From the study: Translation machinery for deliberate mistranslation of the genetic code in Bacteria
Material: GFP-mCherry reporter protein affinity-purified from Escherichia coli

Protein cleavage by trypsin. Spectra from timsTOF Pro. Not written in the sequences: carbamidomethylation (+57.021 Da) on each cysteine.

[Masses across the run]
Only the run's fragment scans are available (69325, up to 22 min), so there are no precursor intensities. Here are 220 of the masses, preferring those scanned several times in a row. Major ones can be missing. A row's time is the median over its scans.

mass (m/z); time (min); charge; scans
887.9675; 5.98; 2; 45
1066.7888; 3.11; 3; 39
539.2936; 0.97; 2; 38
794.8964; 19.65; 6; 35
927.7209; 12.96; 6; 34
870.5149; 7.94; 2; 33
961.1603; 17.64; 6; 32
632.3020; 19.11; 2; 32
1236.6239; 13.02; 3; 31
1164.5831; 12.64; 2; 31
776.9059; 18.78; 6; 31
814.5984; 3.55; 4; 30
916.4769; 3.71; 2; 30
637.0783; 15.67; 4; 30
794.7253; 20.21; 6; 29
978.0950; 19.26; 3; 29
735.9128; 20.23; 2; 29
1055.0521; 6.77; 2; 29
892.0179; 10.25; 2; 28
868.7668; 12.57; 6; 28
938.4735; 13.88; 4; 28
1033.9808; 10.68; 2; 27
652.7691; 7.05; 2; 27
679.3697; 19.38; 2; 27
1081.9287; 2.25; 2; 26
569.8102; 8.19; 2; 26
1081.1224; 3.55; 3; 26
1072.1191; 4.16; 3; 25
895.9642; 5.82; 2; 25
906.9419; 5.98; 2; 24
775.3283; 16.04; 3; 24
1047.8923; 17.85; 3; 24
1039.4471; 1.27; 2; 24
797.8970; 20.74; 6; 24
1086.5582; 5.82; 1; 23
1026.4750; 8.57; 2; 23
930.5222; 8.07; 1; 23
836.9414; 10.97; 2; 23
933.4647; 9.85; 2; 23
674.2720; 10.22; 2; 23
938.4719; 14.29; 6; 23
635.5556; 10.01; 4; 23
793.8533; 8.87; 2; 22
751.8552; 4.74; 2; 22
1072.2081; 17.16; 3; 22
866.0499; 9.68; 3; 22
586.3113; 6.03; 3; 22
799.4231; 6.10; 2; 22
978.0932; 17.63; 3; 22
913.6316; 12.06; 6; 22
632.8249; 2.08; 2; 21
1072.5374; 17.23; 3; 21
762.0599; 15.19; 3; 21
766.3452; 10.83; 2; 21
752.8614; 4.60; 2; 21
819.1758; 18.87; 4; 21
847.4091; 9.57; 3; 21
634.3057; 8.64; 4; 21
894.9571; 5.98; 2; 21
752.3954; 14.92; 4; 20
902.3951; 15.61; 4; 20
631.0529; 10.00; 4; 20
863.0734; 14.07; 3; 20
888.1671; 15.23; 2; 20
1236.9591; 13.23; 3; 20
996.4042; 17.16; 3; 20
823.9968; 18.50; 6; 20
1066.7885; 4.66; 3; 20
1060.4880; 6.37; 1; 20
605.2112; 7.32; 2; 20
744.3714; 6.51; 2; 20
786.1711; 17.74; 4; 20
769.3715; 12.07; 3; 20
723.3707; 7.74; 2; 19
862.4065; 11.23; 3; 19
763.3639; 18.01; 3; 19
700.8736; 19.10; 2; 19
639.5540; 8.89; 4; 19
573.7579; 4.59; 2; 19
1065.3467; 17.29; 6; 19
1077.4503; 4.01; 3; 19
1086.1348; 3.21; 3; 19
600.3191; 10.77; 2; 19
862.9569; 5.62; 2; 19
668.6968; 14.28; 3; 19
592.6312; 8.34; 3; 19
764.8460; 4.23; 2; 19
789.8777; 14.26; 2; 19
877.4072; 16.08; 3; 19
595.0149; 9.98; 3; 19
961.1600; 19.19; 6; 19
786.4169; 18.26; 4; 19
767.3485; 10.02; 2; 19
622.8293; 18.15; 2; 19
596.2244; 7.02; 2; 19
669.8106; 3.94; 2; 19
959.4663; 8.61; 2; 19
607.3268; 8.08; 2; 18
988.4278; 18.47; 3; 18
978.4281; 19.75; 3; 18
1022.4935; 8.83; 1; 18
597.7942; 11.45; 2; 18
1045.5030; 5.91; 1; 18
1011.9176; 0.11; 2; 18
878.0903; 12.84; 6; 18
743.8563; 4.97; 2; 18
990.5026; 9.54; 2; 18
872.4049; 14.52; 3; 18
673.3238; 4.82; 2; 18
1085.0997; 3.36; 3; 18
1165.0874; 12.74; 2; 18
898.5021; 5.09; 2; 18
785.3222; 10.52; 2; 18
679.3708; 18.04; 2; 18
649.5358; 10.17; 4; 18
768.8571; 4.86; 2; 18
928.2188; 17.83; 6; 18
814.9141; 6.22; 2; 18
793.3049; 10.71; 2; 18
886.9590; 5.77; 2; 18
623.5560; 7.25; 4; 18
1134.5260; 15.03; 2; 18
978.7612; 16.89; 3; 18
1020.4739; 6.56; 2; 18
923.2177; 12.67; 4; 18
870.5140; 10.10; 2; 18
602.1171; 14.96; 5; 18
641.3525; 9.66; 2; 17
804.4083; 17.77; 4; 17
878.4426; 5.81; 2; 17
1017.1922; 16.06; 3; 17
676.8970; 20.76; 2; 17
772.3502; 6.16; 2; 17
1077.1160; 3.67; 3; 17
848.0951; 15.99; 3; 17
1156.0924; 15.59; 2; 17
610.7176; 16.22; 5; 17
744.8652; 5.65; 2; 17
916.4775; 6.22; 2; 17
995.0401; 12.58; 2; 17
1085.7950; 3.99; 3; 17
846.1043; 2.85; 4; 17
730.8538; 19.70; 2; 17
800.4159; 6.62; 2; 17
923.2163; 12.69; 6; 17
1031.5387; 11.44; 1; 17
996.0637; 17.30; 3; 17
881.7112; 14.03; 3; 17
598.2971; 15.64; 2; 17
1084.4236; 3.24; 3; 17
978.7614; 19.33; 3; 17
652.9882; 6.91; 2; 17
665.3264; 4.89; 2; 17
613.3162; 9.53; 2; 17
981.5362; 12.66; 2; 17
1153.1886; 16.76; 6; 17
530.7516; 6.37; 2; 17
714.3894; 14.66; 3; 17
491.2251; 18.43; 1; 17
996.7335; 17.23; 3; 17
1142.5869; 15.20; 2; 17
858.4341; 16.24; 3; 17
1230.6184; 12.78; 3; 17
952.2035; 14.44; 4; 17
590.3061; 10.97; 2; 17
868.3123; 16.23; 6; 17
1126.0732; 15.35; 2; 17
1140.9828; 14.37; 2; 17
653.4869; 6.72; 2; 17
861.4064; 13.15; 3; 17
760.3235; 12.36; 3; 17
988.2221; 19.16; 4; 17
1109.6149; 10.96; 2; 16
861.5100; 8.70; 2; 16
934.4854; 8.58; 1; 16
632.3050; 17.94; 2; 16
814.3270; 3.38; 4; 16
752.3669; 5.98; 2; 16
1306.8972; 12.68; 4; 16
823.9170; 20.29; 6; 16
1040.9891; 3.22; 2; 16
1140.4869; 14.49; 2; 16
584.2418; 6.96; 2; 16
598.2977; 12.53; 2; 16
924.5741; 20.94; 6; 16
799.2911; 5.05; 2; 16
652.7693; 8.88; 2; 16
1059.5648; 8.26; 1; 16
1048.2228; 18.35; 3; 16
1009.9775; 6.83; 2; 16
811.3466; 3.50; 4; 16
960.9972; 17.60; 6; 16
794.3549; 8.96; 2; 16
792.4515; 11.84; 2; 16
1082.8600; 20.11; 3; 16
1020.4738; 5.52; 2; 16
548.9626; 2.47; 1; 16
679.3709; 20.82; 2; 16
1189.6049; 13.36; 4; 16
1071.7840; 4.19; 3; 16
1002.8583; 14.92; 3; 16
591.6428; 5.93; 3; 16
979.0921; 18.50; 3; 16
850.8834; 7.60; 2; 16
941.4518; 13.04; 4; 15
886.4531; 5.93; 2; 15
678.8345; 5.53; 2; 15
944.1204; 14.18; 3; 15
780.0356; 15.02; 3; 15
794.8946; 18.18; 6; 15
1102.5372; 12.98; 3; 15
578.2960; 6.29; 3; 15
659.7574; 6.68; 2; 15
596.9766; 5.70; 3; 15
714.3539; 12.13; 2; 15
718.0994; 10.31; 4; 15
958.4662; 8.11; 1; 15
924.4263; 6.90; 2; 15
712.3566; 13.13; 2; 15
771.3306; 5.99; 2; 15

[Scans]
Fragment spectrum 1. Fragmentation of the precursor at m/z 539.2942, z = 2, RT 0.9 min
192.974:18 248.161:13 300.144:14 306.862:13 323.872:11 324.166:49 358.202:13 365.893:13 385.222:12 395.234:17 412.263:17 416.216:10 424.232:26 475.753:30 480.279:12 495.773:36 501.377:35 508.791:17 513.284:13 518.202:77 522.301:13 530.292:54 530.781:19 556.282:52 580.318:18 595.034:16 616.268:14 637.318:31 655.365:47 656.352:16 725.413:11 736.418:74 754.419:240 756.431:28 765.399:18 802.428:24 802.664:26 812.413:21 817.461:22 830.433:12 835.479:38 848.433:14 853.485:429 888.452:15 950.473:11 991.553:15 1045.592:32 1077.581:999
Ion assignments: y2 = 248.161 | y3 = 385.222 | y5 = 556.282 | y6 = 655.365 | y7 = 754.419 | y8 = 853.485 | y9^2 = 495.773 | b3 = 324.166 | b5 = 522.301 | b8 = 830.433 | y4-H2O = 424.232 | y7-H2O = 736.418 | y8-H2O = 835.479 | b8-H2O = 812.413 | a8 = 802.428 | prec-H2O^2 = 530.292 | prec-NH3^2 = 530.781 | prec = 1077.581
Top hit: SHVVVNGHTK - 0.99

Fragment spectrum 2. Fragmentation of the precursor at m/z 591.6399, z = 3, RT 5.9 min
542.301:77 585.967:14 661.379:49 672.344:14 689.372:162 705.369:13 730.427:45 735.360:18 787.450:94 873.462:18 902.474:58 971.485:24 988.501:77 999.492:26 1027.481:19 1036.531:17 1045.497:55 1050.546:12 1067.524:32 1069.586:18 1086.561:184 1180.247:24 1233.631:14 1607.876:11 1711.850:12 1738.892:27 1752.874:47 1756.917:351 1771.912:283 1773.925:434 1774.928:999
Ion assignments: y8 = 873.462 | b5 = 542.301 | b10 = 971.485 | prec-NH3^3 = 585.967
Top hit: NARTVEAASALEQGDLK - 0.60; something unlisted - 0.40

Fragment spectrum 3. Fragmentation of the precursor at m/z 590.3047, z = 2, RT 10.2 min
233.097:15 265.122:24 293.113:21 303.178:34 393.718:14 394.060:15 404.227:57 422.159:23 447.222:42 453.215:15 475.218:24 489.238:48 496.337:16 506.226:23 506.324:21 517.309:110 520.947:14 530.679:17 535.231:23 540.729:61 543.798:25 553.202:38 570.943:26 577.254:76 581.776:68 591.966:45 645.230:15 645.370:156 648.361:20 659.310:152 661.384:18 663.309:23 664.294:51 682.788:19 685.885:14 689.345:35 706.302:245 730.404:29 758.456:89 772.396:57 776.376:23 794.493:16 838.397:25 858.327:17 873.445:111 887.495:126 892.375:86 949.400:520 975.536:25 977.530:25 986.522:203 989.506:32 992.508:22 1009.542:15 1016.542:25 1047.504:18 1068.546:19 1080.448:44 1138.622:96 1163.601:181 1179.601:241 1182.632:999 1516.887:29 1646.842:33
Ion assignments: y3 = 303.178 | y4 = 404.227 | y5 = 517.309 | y6 = 645.370 | y7 = 758.456 | y8 = 887.495 | y9 = 1016.542 | b2 = 293.113 | b3 = 422.159 | b4 = 535.231 | b5 = 663.309 | b6 = 776.376 | a2 = 265.122 | prec = 1179.601
Top hit: YEELQITAGR - 0.99

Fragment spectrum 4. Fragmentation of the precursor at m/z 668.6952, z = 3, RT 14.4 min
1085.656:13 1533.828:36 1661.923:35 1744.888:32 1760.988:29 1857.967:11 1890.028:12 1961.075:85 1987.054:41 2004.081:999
Ion assignments: y9 = 1085.656 | y13 = 1533.828 | y14 = 1661.923 | y15 = 1760.988 | y16 = 1890.028 | b15 = 1744.888 | b16 = 1857.967 | prec = 2004.081
Top hit: [+43.0058]-AEVKFEGDTLVNRIELK - 0.40; something unlisted - 0.60

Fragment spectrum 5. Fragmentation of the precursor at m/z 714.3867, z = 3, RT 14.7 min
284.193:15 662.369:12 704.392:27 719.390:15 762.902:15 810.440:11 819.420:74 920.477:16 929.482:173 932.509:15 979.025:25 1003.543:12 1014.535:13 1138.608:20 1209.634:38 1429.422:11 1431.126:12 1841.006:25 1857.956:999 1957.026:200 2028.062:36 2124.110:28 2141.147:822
Ion assignments: y8 = 704.392 | y9 = 819.420 | y10 = 932.509 | y11 = 1003.543 | y19 = 1857.956 | y19^2 = 929.482 | y20 = 1957.026 | y20^2 = 979.025 | y21 = 2028.062 | y21^2 = 1014.535 | b3 = 284.193 | b8 = 810.440 | b11 = 1138.608 | b12 = 1209.634 | b14^2 = 719.390 | b15^2 = 762.902 | y19-H2O^2 = 920.477 | prec = 2141.147
Top hit: IAVPDGEKTLNAIDSLAASGAK - 0.90

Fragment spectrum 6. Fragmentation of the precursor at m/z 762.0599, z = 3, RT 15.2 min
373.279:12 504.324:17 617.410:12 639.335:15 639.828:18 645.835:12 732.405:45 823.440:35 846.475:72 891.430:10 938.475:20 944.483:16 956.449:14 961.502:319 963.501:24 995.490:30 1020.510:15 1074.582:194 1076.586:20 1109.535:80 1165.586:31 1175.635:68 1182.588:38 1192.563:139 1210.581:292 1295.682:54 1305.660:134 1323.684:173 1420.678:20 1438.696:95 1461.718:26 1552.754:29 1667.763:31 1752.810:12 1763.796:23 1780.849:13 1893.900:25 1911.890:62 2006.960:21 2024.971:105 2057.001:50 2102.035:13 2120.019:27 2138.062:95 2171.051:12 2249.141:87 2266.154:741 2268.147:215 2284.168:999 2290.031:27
Ion assignments: y3 = 373.279 | y4 = 504.324 | y5 = 617.410 | y7 = 846.475 | y8 = 961.502 | y9 = 1074.582 | y10 = 1175.635 | y13 = 1461.718 | y19 = 2171.051 | b7 = 823.440 | b8 = 938.475 | b9 = 995.490 | b10 = 1109.535 | b11 = 1210.581 | b12 = 1323.684 | b13 = 1438.696 | b14 = 1552.754 | b15 = 1667.763 | b16 = 1780.849 | b17 = 1911.890 | b17^2 = 956.449 | b18 = 2024.971 | b19 = 2138.062 | y8-NH3 = 944.483 | y18-H2O^2 = 1020.510 | b11-H2O = 1192.563 | b12-H2O = 1305.660 | b13-H2O = 1420.678 | b16-NH3 = 1763.796 | b17-H2O = 1893.900 | b18-H2O = 2006.960 | b19-H2O = 2120.019 | a11 = 1182.588 | a12 = 1295.682 | prec = 2284.168
Top hit: IITHPNFN[+0.9840]GNTLDNDIMLIK - 0.98

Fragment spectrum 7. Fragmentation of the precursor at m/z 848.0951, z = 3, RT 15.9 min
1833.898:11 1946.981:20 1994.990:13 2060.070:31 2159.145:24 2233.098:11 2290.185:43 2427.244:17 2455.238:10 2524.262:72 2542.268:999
Ion assignments: y17 = 1833.898 | y18 = 1946.981 | y19 = 2060.070 | y20 = 2159.145 | y21 = 2290.185 | y22 = 2427.244 | b21 = 2233.098 | prec = 2542.268
Top hit: DHMVLLEVVTAAGITHGMDELYK - 0.40; something unlisted - 0.60

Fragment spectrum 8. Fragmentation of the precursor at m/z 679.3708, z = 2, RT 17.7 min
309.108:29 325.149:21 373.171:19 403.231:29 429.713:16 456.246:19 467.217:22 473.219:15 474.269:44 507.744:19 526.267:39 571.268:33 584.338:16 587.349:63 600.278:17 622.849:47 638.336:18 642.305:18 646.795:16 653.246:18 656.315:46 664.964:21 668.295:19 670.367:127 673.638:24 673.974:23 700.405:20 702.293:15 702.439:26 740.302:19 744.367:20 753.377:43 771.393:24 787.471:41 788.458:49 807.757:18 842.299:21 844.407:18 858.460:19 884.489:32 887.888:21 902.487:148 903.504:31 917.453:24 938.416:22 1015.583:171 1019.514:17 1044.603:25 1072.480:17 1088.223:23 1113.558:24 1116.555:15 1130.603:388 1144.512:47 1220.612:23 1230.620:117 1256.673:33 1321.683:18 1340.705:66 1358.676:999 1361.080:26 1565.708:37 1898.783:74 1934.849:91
Ion assignments: y3 = 403.231 | y4 = 474.269 | y5 = 587.349 | y7 = 787.471 | y8 = 902.487 | y9 = 1015.583 | y10 = 1130.603 | b4 = 456.246 | b5 = 571.268 | b7 = 771.393 | b8 = 884.489 | y10-NH3 = 1113.558 | b3-H2O = 325.149 | b7-H2O = 753.377 | prec-H2O^2 = 670.367
Top hit: NLDLDSIIAEVR - 0.99

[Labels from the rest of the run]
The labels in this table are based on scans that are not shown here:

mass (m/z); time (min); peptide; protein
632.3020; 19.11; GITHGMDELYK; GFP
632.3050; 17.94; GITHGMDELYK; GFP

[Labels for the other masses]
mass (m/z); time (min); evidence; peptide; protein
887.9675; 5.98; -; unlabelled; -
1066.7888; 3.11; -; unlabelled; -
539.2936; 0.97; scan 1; SHVVVNGHTK; lpxA
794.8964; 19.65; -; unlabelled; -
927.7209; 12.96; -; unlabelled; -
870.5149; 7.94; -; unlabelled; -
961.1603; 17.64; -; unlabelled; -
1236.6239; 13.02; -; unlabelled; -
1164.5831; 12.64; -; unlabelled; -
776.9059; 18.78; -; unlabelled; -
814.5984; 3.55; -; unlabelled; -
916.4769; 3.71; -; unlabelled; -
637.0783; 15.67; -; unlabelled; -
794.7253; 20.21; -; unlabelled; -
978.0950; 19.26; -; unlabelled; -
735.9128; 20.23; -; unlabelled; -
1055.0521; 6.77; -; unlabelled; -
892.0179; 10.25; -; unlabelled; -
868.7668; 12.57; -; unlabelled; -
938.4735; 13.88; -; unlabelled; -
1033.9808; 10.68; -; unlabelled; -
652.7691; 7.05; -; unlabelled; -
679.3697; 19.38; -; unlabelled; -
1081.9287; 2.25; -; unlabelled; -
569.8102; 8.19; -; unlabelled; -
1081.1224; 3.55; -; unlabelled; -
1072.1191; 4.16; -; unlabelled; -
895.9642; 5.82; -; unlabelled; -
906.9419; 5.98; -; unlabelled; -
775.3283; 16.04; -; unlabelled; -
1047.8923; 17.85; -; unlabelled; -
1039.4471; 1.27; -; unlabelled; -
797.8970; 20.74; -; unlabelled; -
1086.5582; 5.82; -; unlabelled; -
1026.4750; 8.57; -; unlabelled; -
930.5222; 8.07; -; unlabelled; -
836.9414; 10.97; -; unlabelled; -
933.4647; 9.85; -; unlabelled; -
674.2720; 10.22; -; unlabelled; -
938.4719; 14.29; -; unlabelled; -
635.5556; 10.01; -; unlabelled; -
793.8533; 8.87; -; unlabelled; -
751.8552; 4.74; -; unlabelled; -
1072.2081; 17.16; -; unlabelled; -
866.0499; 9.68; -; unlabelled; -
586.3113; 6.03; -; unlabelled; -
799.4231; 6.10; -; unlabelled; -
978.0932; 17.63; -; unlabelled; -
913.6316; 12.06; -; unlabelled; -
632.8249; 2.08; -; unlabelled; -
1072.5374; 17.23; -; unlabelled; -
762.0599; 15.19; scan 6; IITHPNFN[+0.9840]GNTLDNDIMLIK; Trypsin (P00761) of Sus scrofa, a contaminant
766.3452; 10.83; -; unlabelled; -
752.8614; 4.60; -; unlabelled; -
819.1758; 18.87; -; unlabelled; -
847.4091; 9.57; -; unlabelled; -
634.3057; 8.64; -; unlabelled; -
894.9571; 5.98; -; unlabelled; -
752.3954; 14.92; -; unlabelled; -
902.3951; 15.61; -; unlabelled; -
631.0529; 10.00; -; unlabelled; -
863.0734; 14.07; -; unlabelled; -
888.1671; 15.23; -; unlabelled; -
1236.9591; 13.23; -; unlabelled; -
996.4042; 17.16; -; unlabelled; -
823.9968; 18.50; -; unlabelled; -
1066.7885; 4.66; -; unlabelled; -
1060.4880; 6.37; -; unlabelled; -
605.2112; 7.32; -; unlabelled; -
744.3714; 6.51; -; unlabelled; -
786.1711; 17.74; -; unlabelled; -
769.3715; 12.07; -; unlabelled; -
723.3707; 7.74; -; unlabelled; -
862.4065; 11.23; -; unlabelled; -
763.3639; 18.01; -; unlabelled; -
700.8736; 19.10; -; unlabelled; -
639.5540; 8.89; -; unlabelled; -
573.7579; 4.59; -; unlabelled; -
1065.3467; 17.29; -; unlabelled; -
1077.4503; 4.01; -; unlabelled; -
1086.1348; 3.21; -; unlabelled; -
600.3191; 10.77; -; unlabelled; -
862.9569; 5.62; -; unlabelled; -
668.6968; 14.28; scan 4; [+43.0058]-AEVKFEGDTLVNRIELK (only a guess); GFP, if the peptide is right
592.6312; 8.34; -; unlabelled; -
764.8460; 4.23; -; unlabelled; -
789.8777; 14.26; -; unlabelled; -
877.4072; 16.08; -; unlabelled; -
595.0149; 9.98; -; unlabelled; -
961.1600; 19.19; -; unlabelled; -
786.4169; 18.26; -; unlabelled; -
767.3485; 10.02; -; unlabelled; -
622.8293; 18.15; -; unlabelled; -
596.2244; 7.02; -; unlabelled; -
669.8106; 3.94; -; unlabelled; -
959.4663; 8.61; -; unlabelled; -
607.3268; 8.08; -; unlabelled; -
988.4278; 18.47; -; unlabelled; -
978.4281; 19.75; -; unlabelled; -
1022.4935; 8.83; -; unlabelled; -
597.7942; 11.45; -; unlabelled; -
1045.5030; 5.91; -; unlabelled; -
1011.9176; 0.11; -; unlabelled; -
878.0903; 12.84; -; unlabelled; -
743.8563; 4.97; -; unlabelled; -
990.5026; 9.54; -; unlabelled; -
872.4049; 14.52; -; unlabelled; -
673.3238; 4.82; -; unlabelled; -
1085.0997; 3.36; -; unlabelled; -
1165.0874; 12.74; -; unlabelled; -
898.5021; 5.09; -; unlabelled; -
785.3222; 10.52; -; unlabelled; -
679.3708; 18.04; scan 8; NLDLDSIIAEVR; -
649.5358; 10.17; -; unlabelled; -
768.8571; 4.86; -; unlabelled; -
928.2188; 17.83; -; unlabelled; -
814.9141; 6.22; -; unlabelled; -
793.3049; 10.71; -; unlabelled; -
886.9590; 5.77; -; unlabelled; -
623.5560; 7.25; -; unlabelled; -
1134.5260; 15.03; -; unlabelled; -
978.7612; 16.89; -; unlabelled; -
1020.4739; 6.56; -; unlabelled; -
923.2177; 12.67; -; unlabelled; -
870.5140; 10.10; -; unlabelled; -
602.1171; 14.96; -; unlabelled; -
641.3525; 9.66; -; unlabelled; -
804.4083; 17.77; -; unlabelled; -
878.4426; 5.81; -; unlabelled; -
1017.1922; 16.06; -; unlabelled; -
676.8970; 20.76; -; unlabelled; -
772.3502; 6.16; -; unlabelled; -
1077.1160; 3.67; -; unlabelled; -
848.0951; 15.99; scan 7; DHMVLLEVVTAAGITHGMDELYK (only a guess); -
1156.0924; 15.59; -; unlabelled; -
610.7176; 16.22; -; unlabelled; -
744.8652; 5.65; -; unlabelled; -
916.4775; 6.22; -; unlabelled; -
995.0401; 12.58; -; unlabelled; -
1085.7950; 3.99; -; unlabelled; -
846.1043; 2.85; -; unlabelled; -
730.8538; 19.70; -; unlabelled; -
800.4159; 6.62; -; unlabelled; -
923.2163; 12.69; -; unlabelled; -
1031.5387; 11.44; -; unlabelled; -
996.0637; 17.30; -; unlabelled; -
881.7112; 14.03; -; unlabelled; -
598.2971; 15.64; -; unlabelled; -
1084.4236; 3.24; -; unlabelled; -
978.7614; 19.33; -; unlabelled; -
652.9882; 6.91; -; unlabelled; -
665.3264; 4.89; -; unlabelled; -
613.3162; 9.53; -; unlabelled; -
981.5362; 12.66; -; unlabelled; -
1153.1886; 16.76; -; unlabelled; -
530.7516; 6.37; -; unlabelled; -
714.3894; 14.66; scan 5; IAVPDGEKTLNAIDSLAASGAK; araF
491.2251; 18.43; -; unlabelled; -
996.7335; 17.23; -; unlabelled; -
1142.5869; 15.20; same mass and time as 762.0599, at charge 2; IITHPNFN[+0.9840]GNTLDNDIMLIK; Trypsin (P00761) of Sus scrofa, a contaminant
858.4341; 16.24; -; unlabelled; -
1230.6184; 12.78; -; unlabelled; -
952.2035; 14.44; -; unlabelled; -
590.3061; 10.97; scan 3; YEELQITAGR; KRT1 of Homo sapiens (or a close relative), a contaminant
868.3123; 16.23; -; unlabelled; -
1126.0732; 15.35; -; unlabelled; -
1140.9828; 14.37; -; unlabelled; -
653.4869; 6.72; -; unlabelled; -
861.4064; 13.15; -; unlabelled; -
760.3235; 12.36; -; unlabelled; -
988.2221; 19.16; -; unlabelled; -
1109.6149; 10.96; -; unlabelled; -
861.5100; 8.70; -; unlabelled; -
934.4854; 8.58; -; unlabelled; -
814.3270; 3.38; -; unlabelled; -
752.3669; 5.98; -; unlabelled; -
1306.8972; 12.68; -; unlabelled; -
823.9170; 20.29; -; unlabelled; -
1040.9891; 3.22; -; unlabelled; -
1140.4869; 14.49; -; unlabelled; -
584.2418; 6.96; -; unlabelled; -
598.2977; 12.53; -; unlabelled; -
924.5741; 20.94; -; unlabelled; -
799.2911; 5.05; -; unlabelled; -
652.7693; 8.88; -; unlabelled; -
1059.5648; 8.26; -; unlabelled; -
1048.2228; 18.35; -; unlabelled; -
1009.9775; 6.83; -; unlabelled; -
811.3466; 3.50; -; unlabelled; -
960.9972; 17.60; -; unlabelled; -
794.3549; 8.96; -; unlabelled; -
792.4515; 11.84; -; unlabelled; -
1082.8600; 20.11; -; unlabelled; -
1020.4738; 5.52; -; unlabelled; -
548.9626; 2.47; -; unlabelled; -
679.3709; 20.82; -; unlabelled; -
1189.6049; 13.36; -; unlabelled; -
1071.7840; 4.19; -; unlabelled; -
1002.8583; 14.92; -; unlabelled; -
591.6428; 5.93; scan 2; NARTVEAASALEQGDLK (uncertain); galK, if the peptide is right
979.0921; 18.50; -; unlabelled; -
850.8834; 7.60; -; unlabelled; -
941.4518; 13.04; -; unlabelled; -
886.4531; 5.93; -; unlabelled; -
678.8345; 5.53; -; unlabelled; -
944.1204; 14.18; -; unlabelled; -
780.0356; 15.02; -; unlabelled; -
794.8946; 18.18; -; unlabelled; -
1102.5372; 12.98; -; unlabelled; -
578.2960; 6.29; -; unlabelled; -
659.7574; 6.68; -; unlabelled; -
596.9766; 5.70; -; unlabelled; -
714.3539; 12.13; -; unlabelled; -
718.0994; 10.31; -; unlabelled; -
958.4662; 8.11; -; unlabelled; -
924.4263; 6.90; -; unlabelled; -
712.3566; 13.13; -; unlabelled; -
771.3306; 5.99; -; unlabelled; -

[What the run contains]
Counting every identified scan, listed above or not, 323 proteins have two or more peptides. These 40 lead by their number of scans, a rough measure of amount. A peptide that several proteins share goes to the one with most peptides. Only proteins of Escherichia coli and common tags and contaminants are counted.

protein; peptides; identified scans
Green fluorescent protein (GFP, P42212, Aequorea victoria); 45; 713
Elongation factor Tu (tufA, P0A6N3); 36; 186
Keratin, type II cytoskeletal 1 (KRT1, P04264, Homo sapiens), a common contaminant; 34; 159
L-arabinose-binding periplasmic protein (araF, P02924); 31; 143
Chaperone protein DnaK (dnaK, P0A6Z0); 35; 118
cAMP-activated global transcriptional regulator CRP (crp, P0ACK0); 17; 78
Small ribosomal subunit protein uS2 (rpsB, P0A7V2); 15; 70
Keratin, type I cytoskeletal 10 (KRT10, P13645, Homo sapiens), a common contaminant; 22; 66
Elongation factor G (fusA, P0A6N0); 28; 64
Keratin, type I cytoskeletal 9 (KRT9, P35527, Homo sapiens), a common contaminant; 20; 64
Periplasmic oligopeptide-binding protein OppA (oppA, P23843); 20; 52
Trypsin (P00761, Sus scrofa), a common contaminant; 6; 51
Ferric uptake regulation protein (fur, P0A9B1); 16; 49
Dipeptide-binding protein (dppA, P23847); 14; 48
Chaperone protein ClpB (clpB, P63285); 24; 46
Universal stress protein G (uspG, Q8XBT3); 7; 46
2,3-bisphosphoglycerate-dependent phosphoglycerate mutase (gpmA, P62709); 12; 43
Acyl-[acyl-carrier-protein]--UDP-N-acetylglucosamine O-acyltransferase (lpxA, Q8X8X8); 2; 41
Phosphoenolpyruvate carboxykinase (ATP) (pckA, Q8X733); 17; 40
Enolase (eno, P0A6Q1); 11; 38
Co-chaperonin GroES (groES, P0A6G1); 7; 38
D-galactose/methyl-galactoside binding periplasmic protein MglB (mglB, P0AEE5); 18; 37
Keratin, type II cytoskeletal 2 epidermal (KRT2, P35908, Homo sapiens), a common contaminant; 18; 35
Keratin, type I cytoskeletal 14 (KRT14, P02533, Homo sapiens), a common contaminant; 15; 35
Outer membrane protein A (ompA, P0A911); 12; 35
Trigger factor (tig, P0A851); 18; 34
Alkyl hydroperoxide reductase C (ahpC, P0AE10); 11; 31
Galactofuranose-binding protein YtfQ (ytfQ, P39325); 13; 29
Isocitrate dehydrogenase [NADP] (icd, P08200); 11; 29
Phosphoglycerate kinase (pgk, Q8XD03); 10; 29
Succinate dehydrogenase flavoprotein subunit (sdhA, P0AC43); 12; 28
Tryptophanase (tnaA, P0A853); 11; 28
Superoxide dismutase [Fe] (sodB, P0AGD5); 7; 28
Keratin, type II cytoskeletal 6B (KRT6B, P04259, Homo sapiens), a common contaminant; 12; 27
Elongation factor Ts (tsf, P0A6P3); 9; 27
Cysteine synthase A (cysK, P0ABK6); 12; 26
Ribosomal small subunit pseudouridine synthase A (rsuA, P0AA45); 10; 26
Right origin-binding protein (rob, P0ACI1); 9; 26
Thiol peroxidase (tpx, P0A864); 6; 26
Osmotically-inducible protein Y (osmY, P0AFH8); 11; 24